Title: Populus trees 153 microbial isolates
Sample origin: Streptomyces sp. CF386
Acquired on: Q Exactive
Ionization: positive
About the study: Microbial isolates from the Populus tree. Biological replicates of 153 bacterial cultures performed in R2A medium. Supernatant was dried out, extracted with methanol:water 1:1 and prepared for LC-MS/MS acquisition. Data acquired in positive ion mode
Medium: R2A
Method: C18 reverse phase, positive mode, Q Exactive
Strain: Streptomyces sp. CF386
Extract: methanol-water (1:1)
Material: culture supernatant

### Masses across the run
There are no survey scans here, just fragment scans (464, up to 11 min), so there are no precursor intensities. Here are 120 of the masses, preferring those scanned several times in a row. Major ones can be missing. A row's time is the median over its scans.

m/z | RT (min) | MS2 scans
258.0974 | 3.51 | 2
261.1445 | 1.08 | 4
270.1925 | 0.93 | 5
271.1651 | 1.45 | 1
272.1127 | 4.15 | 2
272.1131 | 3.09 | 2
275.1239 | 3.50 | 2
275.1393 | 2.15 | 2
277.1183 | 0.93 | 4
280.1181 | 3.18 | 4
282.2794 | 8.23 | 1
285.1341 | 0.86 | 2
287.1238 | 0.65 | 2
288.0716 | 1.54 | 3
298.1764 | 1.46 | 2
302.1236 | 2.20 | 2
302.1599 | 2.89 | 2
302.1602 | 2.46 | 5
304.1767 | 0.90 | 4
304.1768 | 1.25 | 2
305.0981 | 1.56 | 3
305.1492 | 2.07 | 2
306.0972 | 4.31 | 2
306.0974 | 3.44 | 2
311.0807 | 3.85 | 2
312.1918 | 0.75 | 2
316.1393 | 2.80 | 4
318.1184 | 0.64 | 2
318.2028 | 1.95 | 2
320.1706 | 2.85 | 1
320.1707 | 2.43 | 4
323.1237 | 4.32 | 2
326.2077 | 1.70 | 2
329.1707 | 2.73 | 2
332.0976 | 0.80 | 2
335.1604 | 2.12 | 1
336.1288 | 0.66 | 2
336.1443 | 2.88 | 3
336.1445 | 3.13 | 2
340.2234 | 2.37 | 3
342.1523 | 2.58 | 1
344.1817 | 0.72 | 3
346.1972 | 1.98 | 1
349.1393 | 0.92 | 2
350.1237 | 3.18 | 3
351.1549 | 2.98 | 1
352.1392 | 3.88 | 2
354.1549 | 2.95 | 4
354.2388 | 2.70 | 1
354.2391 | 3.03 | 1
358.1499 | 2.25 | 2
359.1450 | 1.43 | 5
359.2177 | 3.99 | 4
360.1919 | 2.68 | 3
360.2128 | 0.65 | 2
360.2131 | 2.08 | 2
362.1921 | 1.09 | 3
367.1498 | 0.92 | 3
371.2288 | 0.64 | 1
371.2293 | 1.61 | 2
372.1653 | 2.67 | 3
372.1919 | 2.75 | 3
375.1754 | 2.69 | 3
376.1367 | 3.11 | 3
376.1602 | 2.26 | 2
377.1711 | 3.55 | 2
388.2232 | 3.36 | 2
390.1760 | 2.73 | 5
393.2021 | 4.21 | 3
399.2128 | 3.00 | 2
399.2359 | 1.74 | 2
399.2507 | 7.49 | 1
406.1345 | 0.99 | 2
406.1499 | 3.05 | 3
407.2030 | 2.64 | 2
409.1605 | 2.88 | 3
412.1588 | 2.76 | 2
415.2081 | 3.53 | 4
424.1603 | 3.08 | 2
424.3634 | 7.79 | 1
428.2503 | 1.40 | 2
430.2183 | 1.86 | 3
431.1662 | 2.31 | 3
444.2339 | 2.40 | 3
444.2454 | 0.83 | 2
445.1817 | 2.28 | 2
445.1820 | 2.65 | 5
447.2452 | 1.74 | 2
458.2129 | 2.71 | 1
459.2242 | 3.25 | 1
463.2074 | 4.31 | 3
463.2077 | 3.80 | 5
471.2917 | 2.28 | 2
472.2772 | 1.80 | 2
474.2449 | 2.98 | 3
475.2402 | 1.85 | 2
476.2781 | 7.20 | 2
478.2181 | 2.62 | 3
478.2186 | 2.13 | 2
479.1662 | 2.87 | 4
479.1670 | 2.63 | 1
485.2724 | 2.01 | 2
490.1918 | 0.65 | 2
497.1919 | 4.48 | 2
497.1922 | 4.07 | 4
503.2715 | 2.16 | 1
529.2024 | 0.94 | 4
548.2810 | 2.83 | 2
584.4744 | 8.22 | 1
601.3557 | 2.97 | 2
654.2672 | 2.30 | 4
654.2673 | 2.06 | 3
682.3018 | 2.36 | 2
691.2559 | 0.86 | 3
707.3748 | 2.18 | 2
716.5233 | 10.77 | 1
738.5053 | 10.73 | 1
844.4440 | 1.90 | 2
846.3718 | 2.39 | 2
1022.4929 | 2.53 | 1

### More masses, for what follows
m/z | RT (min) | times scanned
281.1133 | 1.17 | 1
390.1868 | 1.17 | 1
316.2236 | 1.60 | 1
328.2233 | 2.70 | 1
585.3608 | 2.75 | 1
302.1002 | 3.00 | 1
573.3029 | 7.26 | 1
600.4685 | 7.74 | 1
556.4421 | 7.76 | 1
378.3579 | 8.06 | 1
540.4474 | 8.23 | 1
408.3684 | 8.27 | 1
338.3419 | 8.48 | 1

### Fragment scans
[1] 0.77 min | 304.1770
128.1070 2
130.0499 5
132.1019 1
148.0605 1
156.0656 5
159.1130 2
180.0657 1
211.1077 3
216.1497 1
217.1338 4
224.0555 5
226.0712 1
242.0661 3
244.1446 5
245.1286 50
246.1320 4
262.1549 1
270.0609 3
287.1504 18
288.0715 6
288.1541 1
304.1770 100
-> [M+H]+ of C15H21N5O2; probably N=C(N)NCCCC1NC(=O)C(Cc2ccccc2)NC1=O or a near isomer. This scan alone may not settle the call. Confidence 0.71.
Peak formulas, by exact mass:
304.1770 = precursor
287.1504 = C15H19N4O2+ (loss of NH3)
245.1286 = C14H17N2O2+ (loss of CH5N3)
244.1446 = C14H18N3O+ (loss of CH4N2O)
217.1338 = C13H17N2O+ (loss of C2H5N3O)
159.1130 = C7H15N2O2+ (loss of C8H7N3)
128.1070 = C7H14NO+ (loss of C8H8N4O)

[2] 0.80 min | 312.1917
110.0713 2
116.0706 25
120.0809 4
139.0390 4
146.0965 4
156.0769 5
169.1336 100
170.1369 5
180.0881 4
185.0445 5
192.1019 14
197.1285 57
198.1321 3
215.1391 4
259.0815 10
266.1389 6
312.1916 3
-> Tentatively Pro-Val-Pro, CC(C)C(NC(=O)C1CCCN1)C(=O)N1CCCC1C(=O)O or a related isomer (C15H25N3O4, [M+H]+). Confidence 0.52. Class: Carboxylic acids and derivatives.
Peak formulas, by exact mass:
312.1916 = precursor
266.1389 = C14H20NO4+ (loss of CH6N2)
215.1391 = C10H19N2O3+ (loss of C5H7NO)
197.1285 = C10H17N2O2+ (loss of C5H9NO2)
192.1019 = C11H14NO2+ (loss of C4H12N2O2)
169.1336 = C9H17N2O+ (loss of C6H9NO3)
156.0769 = C6H10N3O2+ (loss of C9H16O2)
116.0706 = C5H10NO2+ (loss of C10H16N2O2)
Chance of each structure for C15H25N3O4 [M+H]+:
Pro-Val-Pro, CC(C)C(NC(=O)C1CCCN1)C(=O)N1CCCC1C(=O)O (0.41)
Val-pro-pro, CC(C)C(N)C(=O)N1CCCC1C(=O)N1CCCC1C(=O)O (0.11)
none of these (0.48)

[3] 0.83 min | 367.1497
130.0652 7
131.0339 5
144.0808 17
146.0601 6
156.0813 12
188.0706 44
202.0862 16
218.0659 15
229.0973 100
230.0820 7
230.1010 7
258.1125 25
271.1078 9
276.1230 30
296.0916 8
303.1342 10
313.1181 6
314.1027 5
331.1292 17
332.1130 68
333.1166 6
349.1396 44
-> [M+H]+ of C17H22N2O7; probably 1-beta-D-Glucopyranosyl-L-tryptophan, NC(Cc1cn(C2OC(CO)C(O)C(O)C2O)c2ccccc12)C(=O)O or a near isomer. Confidence 0.84.
Peak formulas, by exact mass:
349.1396 = C17H21N2O6+ (loss of H2O)
332.1130 = C17H18NO6+ (loss of H2O + NH3)
331.1292 = C17H19N2O5+ (loss of 2 H2O)
314.1027 = C17H16NO5+ (loss of 2 H2O + NH3)
313.1181 = C17H17N2O4+ (loss of 3 H2O)
303.1342 = C16H19N2O4+ (loss of CH2O2 + H2O)
296.0916 = C17H14NO4+
276.1230 = C15H18NO4+ (loss of C2H5NO3)
271.1078 = C15H15N2O3+
258.1125 = C15H16NO3+ (loss of C2H7NO4)
230.0820 = C13H12NO3+ (loss of C4H11NO4)
229.0973 = C13H13N2O2+ (loss of C4H10O5)
218.0659 = C8H12NO6+ (loss of C9H11NO)
202.0862 = C12H12NO2+ (loss of C5H11NO5)
188.0706 = C11H10NO2+ (loss of C6H13NO5)
156.0813 = C11H10N+
146.0601 = C9H8NO+
144.0808 = C10H10N+
131.0339 = C5H7O4+
130.0652 = C9H8N+

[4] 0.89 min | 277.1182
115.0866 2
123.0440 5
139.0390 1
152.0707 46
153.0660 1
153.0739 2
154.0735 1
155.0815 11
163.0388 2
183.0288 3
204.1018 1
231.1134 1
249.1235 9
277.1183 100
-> [M+H]+ of C14H16N2O4; probably JS-3, O=C1NC(Cc2ccc(O)c(O)c2)C(=O)N2CCCC12 or a near isomer. Confidence 0.74.
Peak formulas, by exact mass:
277.1183 = precursor
249.1235 = C13H17N2O3+ (loss of CO)
155.0815 = C7H11N2O2+ (loss of C7H6O2)
152.0707 = C8H10NO2+ (loss of C6H7NO2)
123.0440 = C7H7O2+ (loss of C7H10N2O2)
115.0866 = C5H11N2O+ (loss of C9H6O3)

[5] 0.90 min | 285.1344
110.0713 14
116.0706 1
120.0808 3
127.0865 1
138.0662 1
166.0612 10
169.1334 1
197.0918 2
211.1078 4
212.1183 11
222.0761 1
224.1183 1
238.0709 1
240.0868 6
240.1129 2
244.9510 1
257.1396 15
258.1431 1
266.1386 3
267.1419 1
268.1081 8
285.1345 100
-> Tentatively CYCLO(-HIS-PHE), O=C1NC(Cc2cnc[nH]2)C(=O)NC1Cc1ccccc1 or a related isomer (C15H16N4O2, [M+H]+). Confidence 0.62.
Peak formulas, by exact mass:
285.1345 = precursor
268.1081 = C15H14N3O2+ (loss of NH3)
257.1396 = C14H17N4O+ (loss of CO)
240.1129 = C14H14N3O+ (loss of CH3NO)
224.1183 = C14H14N3+ (loss of CH3NO2)
212.1183 = C13H14N3+ (loss of C2H3NO2)
166.0612 = C7H8N3O2+ (loss of C8H9N)
138.0662 = C6H8N3O+ (loss of C9H9NO)
127.0865 = C6H11N2O+ (loss of C9H6N2O)
120.0808 = C8H10N+ (loss of C7H7N3O2)
116.0706 = C5H10NO2+ (loss of C10H7N3)
110.0713 = C5H8N3+ (loss of C10H9NO2)

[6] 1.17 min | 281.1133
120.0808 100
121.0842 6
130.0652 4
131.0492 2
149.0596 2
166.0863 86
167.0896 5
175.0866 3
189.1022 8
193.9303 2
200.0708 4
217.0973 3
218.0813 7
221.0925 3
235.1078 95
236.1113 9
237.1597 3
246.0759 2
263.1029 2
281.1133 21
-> Level 3: C13H16N2O5 | [M+H]+ | Asp-Phe or isomer | NC(CC(=O)O)C(=O)NC(Cc1ccccc1)C(=O)O.
Peak formulas, by exact mass:
281.1133 = precursor
263.1029 = C13H15N2O4+ (loss of H2O)
246.0759 = C13H12NO4+ (loss of H2O + NH3)
235.1078 = C12H15N2O3+ (loss of CH2O2)
221.0925 = C11H13N2O3+ (loss of C2H4O2)
218.0813 = C12H12NO3+ (loss of CH5NO2)
217.0973 = C12H13N2O2+ (loss of CH2O2 + H2O)
200.0708 = C12H10NO2+
189.1022 = C11H13N2O+ (loss of C2H4O4)
175.0866 = C10H11N2O+ (loss of C3H6O4)
166.0863 = C9H12NO2+ (loss of C4H5NO3)
149.0596 = C9H9O2+ (loss of C4H8N2O3)
131.0492 = C9H7O+ (loss of C4H10N2O4)
130.0652 = C9H8N+ (loss of C4H9NO5)
120.0808 = C8H10N+ (loss of C5H7NO5)

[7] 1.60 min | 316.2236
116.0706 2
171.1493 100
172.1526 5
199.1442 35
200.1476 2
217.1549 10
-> [M+H]+ of C15H29N3O4; probably CC(C)C(N)C(=O)NC(C(=O)NC(C(=O)O)C(C)C)C(C)C or a near isomer. Confidence 0.72.
Peak formulas, by exact mass:
217.1549 = C10H21N2O3+ (loss of C5H9NO)
199.1442 = C10H19N2O2+ (loss of C5H11NO2)
171.1493 = C9H19N2O+ (loss of C6H11NO3)

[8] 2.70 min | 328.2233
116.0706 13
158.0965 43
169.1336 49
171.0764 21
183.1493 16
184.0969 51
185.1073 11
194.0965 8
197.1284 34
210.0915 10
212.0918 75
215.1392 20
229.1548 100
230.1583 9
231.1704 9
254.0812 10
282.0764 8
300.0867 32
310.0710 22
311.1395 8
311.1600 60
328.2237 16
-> Tentatively CCC(C)C(NC(=O)C1CCCN1C(=O)C(N)C(C)C)C(=O)O or a related isomer (C16H29N3O4, [M+H]+). Confidence 0.50.
Peak formulas, by exact mass:
328.2237 = precursor
231.1704 = C11H23N2O3+ (loss of C5H7NO)
229.1548 = C11H21N2O3+ (loss of C5H9NO)
215.1392 = C10H19N2O3+ (loss of C6H11NO)
212.0918 = C10H14NO4+ (loss of C6H16N2)
197.1284 = C10H17N2O2+ (loss of C6H13NO2)
184.0969 = C9H14NO3+ (loss of C7H16N2O)
183.1493 = C10H19N2O+ (loss of C6H11NO3)
171.0764 = C7H11N2O3+ (loss of C9H19NO)
169.1336 = C9H17N2O+ (loss of C7H13NO3)
158.0965 = C11H12N+
116.0706 = C5H10NO2+

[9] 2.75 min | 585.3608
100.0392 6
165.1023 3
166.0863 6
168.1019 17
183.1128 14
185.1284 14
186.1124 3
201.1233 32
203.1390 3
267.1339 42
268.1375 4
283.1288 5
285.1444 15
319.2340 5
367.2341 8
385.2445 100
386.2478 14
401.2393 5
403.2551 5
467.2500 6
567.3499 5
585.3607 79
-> [M+H]+, C27H48N6O8, O=C1CCC(=O)NCCCCCN(O)C(=O)CCC(=O)NCCCCCN(O)C(=O)CCC(=O)NCCCCCN1, dehydroxynocardamine [level 2].
Peak formulas, by exact mass:
585.3607 = precursor
467.2500 = C22H35N4O7+ (loss of C5H14N2O)
403.2551 = C18H35N4O6+ (loss of C9H14N2O2)
401.2393 = C18H33N4O6+ (loss of C9H16N2O2)
385.2445 = C18H33N4O5+
319.2340 = C14H31N4O4+
285.1444 = C13H21N2O5+
283.1288 = C13H19N2O5+
267.1339 = C13H19N2O4+
203.1390 = C9H19N2O3+
201.1233 = C9H17N2O3+
186.1124 = C9H16NO3+
185.1284 = C9H17N2O2+
183.1128 = C9H15N2O2+
168.1019 = C9H14NO2+
166.0863 = C9H12NO2+
165.1023 = C9H13N2O+
100.0392 = C4H6NO2+

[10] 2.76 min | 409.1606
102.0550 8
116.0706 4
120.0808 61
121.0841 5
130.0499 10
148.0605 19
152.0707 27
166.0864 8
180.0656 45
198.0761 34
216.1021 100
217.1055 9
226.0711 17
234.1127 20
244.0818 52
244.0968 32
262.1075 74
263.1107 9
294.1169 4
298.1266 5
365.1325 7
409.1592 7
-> Tentatively O=C(O)CCCC(=O)NC(CCC(=O)O)C(=O)NC(Cc1ccccc1)C(=O)O or a related isomer (C19H24N2O8, [M+H]+). Confidence 0.52. Class: Carboxylic acids and derivatives.
Peak formulas, by exact mass:
409.1592 = precursor
262.1075 = C14H16NO4+ (loss of C5H9NO4)
244.0968 = C14H14NO3+ (loss of C5H11NO5)
244.0818 = C10H14NO6+ (loss of C9H11NO2)
234.1127 = C13H16NO3+ (loss of C6H9NO5)
226.0711 = C10H12NO5+ (loss of C9H13NO3)
216.1021 = C13H14NO2+ (loss of C6H11NO6)
198.0761 = C9H12NO4+
180.0656 = C9H10NO3+
166.0864 = C9H12NO2+
152.0707 = C8H10NO2+
148.0605 = C5H10NO4+
130.0499 = C5H8NO3+
120.0808 = C8H10N+
116.0706 = C5H10NO2+
102.0550 = C4H8NO2+
Chance of each structure for C19H24N2O8 [M+H]+:
O=C(O)CCCC(=O)NC(CCC(=O)O)C(=O)NC(Cc1ccccc1)C(=O)O (0.33)
none of these (0.67)

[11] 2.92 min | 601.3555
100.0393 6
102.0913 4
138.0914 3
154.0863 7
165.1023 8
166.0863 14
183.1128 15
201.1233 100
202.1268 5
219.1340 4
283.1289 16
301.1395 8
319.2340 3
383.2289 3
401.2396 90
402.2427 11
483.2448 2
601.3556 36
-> Level 2: deferrioxamine E | C27H48N6O9 | [M+H]+ | O=C1CCC(=O)N(O)CCCCCNC(=O)CCC(=O)N(O)CCCCCNC(=O)CCC(=O)N(O)CCCCCN1.
Peak formulas, by exact mass:
601.3556 = precursor
483.2448 = C22H35N4O8+ (loss of C5H14N2O)
401.2396 = C18H33N4O6+
319.2340 = C14H31N4O4+
301.1395 = C13H21N2O6+
283.1289 = C13H19N2O5+
219.1340 = C9H19N2O4+
201.1233 = C9H17N2O3+
183.1128 = C9H15N2O2+
166.0863 = C9H12NO2+
165.1023 = C9H13N2O+
154.0863 = C8H12NO2+
138.0914 = C8H12NO+
102.0913 = C5H12NO+
100.0393 = C4H6NO2+

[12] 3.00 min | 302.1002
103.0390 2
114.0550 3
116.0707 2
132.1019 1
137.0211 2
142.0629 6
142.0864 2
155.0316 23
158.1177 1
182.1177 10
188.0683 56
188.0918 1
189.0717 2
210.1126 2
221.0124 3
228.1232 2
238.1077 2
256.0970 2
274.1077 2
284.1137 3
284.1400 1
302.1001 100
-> Tentatively 5-[[(1S)-1-carboxy-2-phenylethyl]amino]-5-oxopentanoic acid, O=C(O)CCCC(=O)NC(Cc1ccccc1)C(=O)O or a related isomer (C14H17NO5, [M+Na]+). Confidence 0.50.
Peak formulas, by exact mass:
302.1001 = precursor
188.0683 = C9H11NNaO2+ (loss of C5H6O3)
182.1177 = C10H16NO2+ (loss of C4HNaO3)
155.0316 = C5H8NaO4+ (loss of C9H9NO)
142.0629 = C8H9NNa+ (loss of C6H8O5)
114.0550 = C5H8NO2+ (loss of C9H9NaO3)

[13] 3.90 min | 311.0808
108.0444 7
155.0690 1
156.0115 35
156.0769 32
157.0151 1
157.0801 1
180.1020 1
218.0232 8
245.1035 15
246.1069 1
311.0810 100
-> [M+H]+ of Sulfadimethoxine (C12H14N4O4S); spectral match. COc1cc(NS(=O)(=O)c2ccc(N)cc2)nc(OC)n1.
Peak formulas, by exact mass:
311.0810 = precursor
245.1035 = C12H13N4O2+ (loss of H2O2S)
218.0232 = C6H8N3O4S+ (loss of C6H7N)
156.0769 = C6H10N3O2+ (loss of C6H5NO2S)
156.0115 = C6H6NO2S+ (loss of C6H9N3O2)
108.0444 = C6H6NO+

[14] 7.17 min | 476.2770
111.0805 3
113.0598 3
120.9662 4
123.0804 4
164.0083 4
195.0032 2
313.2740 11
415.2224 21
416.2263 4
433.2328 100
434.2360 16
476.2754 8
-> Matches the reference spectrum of LPE 16:0: C21H44NO7P, ion [M+Na]+.
Peak formulas, by exact mass:
476.2754 = precursor
433.2328 = C19H39NaO7P+ (loss of C2H5N)
415.2224 = C19H37NaO6P+ (loss of C2H7NO)
313.2740 = C19H37O3+ (loss of C2H7NNaO4P)
195.0032 = C3H9NaO6P+
164.0083 = C2H8NNaO4P+

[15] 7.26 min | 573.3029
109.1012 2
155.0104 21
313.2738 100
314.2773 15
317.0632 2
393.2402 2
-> Probably LPI 16:0, C25H49O12P, as [M+H]+. Confidence 0.89.
Peak formulas, by exact mass:
313.2738 = C19H37O3+
155.0104 = C3H8O5P+

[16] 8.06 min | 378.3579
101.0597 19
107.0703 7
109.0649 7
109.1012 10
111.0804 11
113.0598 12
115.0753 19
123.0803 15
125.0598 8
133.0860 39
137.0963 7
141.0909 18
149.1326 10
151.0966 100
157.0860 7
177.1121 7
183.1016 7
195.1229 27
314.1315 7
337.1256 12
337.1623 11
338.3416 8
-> Tentatively 2-[2-(2-pentadecoxyethoxy)ethoxy]ethanol, CCCCCCCCCCCCCCCOCCOCCOCCO or a related isomer (C21H44O4, [M+NH4]+). Confidence 0.53.
Peak formulas, by exact mass:
151.0966 = C6H15O4+
149.1326 = C11H17+
141.0909 = C8H13O2+
137.0963 = C9H13O+
123.0803 = C8H11O+
115.0753 = C6H11O2+
113.0598 = C6H9O2+
111.0804 = C7H11O+
109.1012 = C8H13+
109.0649 = C7H9O+
107.0703 = C4H11O3+
101.0597 = C5H9O2+

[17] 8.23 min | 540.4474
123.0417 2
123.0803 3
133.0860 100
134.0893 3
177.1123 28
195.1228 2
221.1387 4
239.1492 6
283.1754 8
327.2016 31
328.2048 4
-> Tentatively CCCCCCCCCCCCCCOCCOCCOCCOCCOCCOCCOCCO or a related isomer (C28H58O8, [M+NH4]+). Confidence 0.51.
Peak formulas, by exact mass:
327.2016 = C14H31O8+
283.1754 = C12H27O7+
239.1492 = C10H23O6+

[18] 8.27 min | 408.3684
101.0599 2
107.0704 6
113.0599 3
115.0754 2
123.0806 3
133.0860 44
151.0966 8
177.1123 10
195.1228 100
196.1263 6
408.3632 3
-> Tentatively 2-[2-[2-(2-tetradecoxyethoxy)ethoxy]ethoxy]ethanol, CCCCCCCCCCCCCCOCCOCCOCCOCCO or a related isomer (C22H46O5, [M+NH4]+). Confidence 0.69.
Peak formulas, by exact mass:
195.1228 = C8H19O5+
151.0966 = C6H15O4+
107.0704 = C4H11O3+

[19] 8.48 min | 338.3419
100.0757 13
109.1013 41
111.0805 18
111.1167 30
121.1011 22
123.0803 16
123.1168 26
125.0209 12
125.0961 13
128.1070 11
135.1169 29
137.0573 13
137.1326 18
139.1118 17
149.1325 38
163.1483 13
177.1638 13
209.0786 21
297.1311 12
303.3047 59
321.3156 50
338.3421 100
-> Level 3: C22H43NO | [M+H]+ | FA 22:1 amide or isomer. The chain is known only by its carbons and double bonds.
Peak formulas, by exact mass:
338.3421 = precursor
321.3156 = C22H41O+ (loss of NH3)
303.3047 = C22H39+ (loss of H2O + NH3)
177.1638 = C13H21+
163.1483 = C12H19+
149.1325 = C11H17+
139.1118 = C9H15O+ (loss of C13H29N)
137.1326 = C10H17+
135.1169 = C10H15+
128.1070 = C7H14NO+
125.0961 = C8H13O+
123.1168 = C9H15+
121.1011 = C9H13+
111.1167 = C8H15+
109.1013 = C8H13+
100.0757 = C5H10NO+

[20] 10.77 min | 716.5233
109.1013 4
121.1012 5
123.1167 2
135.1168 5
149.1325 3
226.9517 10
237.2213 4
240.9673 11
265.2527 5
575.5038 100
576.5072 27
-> [M+H]+ of PE 34:2, C39H74NO8P (rule-based lipid annotation).
Peak formulas, by exact mass:
575.5038 = C37H67O4+ (loss of C2H8NO4P)
265.2527 = C18H33O+
237.2213 = C16H29O+
135.1168 = C10H15+
121.1012 = C9H13+
109.1013 = C8H13+

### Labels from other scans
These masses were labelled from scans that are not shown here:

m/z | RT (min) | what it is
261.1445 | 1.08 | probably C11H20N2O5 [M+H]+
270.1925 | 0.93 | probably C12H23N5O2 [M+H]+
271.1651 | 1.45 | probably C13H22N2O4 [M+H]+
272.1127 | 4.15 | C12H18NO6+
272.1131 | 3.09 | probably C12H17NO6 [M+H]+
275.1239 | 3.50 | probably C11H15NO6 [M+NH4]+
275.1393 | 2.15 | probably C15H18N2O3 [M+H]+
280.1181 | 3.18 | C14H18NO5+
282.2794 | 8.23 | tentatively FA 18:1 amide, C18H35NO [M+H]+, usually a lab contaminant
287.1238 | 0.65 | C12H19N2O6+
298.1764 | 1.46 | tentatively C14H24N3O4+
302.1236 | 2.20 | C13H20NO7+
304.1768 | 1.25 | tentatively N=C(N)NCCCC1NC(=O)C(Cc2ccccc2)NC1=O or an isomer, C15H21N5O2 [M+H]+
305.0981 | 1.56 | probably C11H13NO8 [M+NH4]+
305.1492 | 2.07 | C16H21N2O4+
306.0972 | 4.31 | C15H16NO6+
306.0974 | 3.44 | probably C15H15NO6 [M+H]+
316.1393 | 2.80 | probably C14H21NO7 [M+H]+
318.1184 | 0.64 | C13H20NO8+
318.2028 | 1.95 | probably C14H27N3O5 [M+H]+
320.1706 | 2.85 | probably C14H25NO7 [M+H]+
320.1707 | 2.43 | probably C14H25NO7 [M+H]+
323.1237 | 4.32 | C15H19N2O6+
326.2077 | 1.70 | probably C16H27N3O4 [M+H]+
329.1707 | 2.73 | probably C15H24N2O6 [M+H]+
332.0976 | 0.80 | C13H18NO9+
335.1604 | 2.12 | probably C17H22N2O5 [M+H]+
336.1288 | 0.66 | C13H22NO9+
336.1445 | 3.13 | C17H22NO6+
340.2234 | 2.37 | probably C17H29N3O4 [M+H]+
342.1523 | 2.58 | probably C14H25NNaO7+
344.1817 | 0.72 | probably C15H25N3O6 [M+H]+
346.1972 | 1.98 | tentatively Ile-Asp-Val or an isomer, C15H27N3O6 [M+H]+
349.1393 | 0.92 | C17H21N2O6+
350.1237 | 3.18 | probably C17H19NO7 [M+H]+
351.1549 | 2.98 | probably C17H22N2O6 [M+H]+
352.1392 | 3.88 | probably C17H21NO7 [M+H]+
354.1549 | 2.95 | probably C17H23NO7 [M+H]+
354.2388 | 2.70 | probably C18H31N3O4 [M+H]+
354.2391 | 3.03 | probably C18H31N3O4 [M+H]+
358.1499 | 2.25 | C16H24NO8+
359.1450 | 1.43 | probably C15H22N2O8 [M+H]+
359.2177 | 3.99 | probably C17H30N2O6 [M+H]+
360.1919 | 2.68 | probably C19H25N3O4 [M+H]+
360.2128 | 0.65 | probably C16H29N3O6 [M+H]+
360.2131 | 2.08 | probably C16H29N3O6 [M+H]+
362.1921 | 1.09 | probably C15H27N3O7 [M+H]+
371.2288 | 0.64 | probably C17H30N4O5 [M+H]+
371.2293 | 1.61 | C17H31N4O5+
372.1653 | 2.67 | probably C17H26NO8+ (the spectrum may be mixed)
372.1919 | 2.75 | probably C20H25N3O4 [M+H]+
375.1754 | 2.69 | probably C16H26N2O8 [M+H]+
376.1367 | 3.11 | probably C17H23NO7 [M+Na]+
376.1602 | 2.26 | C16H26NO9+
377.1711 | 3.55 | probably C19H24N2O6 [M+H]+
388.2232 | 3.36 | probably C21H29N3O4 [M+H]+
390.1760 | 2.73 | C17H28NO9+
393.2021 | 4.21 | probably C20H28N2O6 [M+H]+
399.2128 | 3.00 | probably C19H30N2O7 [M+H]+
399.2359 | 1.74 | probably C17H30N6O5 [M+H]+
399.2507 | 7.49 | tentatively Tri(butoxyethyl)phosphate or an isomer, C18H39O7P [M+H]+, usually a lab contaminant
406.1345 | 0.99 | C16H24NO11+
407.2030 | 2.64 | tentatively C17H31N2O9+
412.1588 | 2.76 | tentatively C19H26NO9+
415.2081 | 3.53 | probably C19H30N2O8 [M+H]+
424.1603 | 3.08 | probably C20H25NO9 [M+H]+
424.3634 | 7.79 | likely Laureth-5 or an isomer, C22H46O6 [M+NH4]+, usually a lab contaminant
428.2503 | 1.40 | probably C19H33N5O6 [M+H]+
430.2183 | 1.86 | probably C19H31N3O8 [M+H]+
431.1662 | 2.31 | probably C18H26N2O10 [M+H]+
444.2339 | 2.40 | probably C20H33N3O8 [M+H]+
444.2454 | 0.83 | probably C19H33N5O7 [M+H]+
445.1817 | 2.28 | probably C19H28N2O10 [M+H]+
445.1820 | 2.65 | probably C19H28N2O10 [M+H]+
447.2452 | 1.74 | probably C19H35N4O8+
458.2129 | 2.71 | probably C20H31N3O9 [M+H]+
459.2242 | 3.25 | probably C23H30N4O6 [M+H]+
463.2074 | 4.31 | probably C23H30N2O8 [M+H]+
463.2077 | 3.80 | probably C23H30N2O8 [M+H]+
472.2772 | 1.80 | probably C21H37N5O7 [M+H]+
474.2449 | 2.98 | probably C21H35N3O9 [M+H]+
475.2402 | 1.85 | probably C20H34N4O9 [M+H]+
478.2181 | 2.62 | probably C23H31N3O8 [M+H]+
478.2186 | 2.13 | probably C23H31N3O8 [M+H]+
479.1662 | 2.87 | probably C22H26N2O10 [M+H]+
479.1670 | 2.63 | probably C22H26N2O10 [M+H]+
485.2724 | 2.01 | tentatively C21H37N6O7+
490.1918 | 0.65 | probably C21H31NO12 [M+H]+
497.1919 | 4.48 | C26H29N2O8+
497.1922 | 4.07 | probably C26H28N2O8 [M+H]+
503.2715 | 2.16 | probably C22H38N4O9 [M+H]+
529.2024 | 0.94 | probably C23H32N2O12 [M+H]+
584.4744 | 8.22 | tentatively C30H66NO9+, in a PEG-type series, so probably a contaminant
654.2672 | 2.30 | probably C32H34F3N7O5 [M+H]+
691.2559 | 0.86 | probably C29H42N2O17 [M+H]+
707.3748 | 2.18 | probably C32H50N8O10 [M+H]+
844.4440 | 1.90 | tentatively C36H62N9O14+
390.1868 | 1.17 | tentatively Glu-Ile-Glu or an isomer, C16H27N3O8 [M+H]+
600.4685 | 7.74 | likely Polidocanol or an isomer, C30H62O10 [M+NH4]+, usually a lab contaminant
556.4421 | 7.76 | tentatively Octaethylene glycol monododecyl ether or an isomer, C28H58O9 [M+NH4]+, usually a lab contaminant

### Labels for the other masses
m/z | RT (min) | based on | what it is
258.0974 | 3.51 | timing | probably [M+H]+ of the molecule that gives 275.1239 (C11H15NO6)
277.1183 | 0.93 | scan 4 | likely JS-3 or an isomer, C14H16N2O4 [M+H]+
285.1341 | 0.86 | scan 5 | tentatively CYCLO(-HIS-PHE) or an isomer, C15H16N4O2 [M+H]+
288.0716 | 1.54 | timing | probably [M+H]+ of the molecule that gives 305.0981 (C11H13NO8)
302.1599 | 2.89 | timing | probably [M+H-H2O]+ of the molecule that gives 320.1706 (C14H25NO7)
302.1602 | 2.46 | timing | probably [M+H-H2O]+ of the molecule that gives 320.1707 (C14H25NO7)
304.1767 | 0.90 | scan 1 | likely N=C(N)NCCCC1NC(=O)C(Cc2ccccc2)NC1=O or an isomer, C15H21N5O2 [M+H]+
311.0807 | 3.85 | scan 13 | putatively Sulfadimethoxine, C12H14N4O4S [M+H]+, often an added standard
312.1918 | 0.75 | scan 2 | tentatively Pro-Val-Pro or an isomer, C15H25N3O4 [M+H]+
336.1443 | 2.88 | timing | probably [M+H-H2O]+ of the molecule that gives 354.1549 (C17H23NO7)
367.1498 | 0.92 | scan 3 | likely 1-beta-D-Glucopyranosyl-L-tryptophan or an isomer, C17H22N2O7 [M+H]+
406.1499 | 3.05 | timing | probably [M+H-H2O]+ of the molecule that gives 424.1603 (C20H25NO9)
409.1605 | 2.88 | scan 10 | tentatively O=C(O)CCCC(=O)NC(CCC(=O)O)C(=O)NC(Cc1ccccc1)C(=O)O or an isomer, C19H24N2O8 [M+H]+
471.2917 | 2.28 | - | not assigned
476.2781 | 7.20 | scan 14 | putatively LPE 16:0, C21H44NO7P [M+Na]+
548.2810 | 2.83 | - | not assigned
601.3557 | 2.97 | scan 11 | putatively deferrioxamine E, C27H48N6O9 [M+H]+
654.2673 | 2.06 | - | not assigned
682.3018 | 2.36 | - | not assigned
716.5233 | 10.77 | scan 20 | PE 34:2, C39H74NO8P [M+H]+
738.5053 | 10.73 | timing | probably [M+Na]+ of the molecule that gives 716.5233 (PE 34:2)
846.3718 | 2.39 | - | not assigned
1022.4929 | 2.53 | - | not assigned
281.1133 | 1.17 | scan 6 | tentatively Asp-Phe or an isomer, C13H16N2O5 [M+H]+
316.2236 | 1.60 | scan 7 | likely CC(C)C(N)C(=O)NC(C(=O)NC(C(=O)O)C(C)C)C(C)C or an isomer, C15H29N3O4 [M+H]+
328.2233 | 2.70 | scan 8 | tentatively CCC(C)C(NC(=O)C1CCCN1C(=O)C(N)C(C)C)C(=O)O or an isomer, C16H29N3O4 [M+H]+
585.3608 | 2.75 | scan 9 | putatively dehydroxynocardamine, C27H48N6O8 [M+H]+
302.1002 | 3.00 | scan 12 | tentatively 5-[[(1S)-1-carboxy-2-phenylethyl]amino]-5-oxopentanoic acid or an isomer, C14H17NO5 [M+Na]+
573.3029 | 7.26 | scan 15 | likely LPI 16:0, C25H49O12P [M+H]+
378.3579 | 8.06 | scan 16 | tentatively 2-[2-(2-pentadecoxyethoxy)ethoxy]ethanol or an isomer, C21H44O4 [M+NH4]+, usually a lab contaminant
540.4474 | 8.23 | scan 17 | tentatively CCCCCCCCCCCCCCOCCOCCOCCOCCOCCOCCOCCO or an isomer, C28H58O8 [M+NH4]+, usually a lab contaminant
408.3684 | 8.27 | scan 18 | tentatively 2-[2-[2-(2-tetradecoxyethoxy)ethoxy]ethoxy]ethanol or an isomer, C22H46O5 [M+NH4]+, usually a lab contaminant
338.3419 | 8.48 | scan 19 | tentatively FA 22:1 amide or an isomer, C22H43NO [M+H]+, usually a lab contaminant

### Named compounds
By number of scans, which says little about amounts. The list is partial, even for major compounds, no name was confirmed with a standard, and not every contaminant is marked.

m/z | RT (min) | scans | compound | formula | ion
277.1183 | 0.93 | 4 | likely JS-3 or an isomer | C14H16N2O4 | [M+H]+
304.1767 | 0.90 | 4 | likely N=C(N)NCCCC1NC(=O)C(Cc2ccccc2)NC1=O or an isomer | C15H21N5O2 | [M+H]+
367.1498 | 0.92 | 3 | likely 1-beta-D-Glucopyranosyl-L-tryptophan or an isomer | C17H22N2O7 | [M+H]+
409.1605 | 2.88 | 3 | tentatively O=C(O)CCCC(=O)NC(CCC(=O)O)C(=O)NC(Cc1ccccc1)C(=O)O or an isomer | C19H24N2O8 | [M+H]+
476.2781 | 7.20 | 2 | putatively LPE 16:0 | C21H44NO7P | [M+Na]+
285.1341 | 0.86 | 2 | tentatively CYCLO(-HIS-PHE) or an isomer | C15H16N4O2 | [M+H]+
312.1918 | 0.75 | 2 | tentatively Pro-Val-Pro or an isomer | C15H25N3O4 | [M+H]+
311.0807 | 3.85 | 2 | putatively Sulfadimethoxine, often an added standard | C12H14N4O4S | [M+H]+
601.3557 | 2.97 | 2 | putatively deferrioxamine E | C27H48N6O9 | [M+H]+
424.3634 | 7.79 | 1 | likely Laureth-5 or an isomer, usually a lab contaminant | C22H46O6 | [M+NH4]+
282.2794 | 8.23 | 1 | tentatively FA 18:1 amide, usually a lab contaminant | C18H35NO | [M+H]+
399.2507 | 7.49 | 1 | tentatively Tri(butoxyethyl)phosphate or an isomer, usually a lab contaminant | C18H39O7P | [M+H]+
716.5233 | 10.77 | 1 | PE 34:2 | C39H74NO8P | [M+H]+
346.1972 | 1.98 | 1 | tentatively Ile-Asp-Val or an isomer | C15H27N3O6 | [M+H]+
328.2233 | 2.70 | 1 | tentatively CCC(C)C(NC(=O)C1CCCN1C(=O)C(N)C(C)C)C(=O)O or an isomer | C16H29N3O4 | [M+H]+
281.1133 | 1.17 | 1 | tentatively Asp-Phe or an isomer | C13H16N2O5 | [M+H]+
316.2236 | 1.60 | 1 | likely CC(C)C(N)C(=O)NC(C(=O)NC(C(=O)O)C(C)C)C(C)C or an isomer | C15H29N3O4 | [M+H]+
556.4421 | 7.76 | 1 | tentatively Octaethylene glycol monododecyl ether or an isomer, usually a lab contaminant | C28H58O9 | [M+NH4]+
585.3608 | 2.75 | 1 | putatively dehydroxynocardamine | C27H48N6O8 | [M+H]+
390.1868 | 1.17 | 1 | tentatively Glu-Ile-Glu or an isomer | C16H27N3O8 | [M+H]+
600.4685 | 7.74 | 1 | likely Polidocanol or an isomer, usually a lab contaminant | C30H62O10 | [M+NH4]+
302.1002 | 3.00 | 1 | tentatively 5-[[(1S)-1-carboxy-2-phenylethyl]amino]-5-oxopentanoic acid or an isomer | C14H17NO5 | [M+Na]+
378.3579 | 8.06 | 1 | tentatively 2-[2-(2-pentadecoxyethoxy)ethoxy]ethanol or an isomer, usually a lab contaminant | C21H44O4 | [M+NH4]+
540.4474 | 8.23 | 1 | tentatively CCCCCCCCCCCCCCOCCOCCOCCOCCOCCOCCOCCO or an isomer, usually a lab contaminant | C28H58O8 | [M+NH4]+
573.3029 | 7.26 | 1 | likely LPI 16:0 | C25H49O12P | [M+H]+
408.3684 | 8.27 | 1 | tentatively 2-[2-[2-(2-tetradecoxyethoxy)ethoxy]ethoxy]ethanol or an isomer, usually a lab contaminant | C22H46O5 | [M+NH4]+
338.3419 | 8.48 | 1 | tentatively FA 22:1 amide or an isomer, usually a lab contaminant | C22H43NO | [M+H]+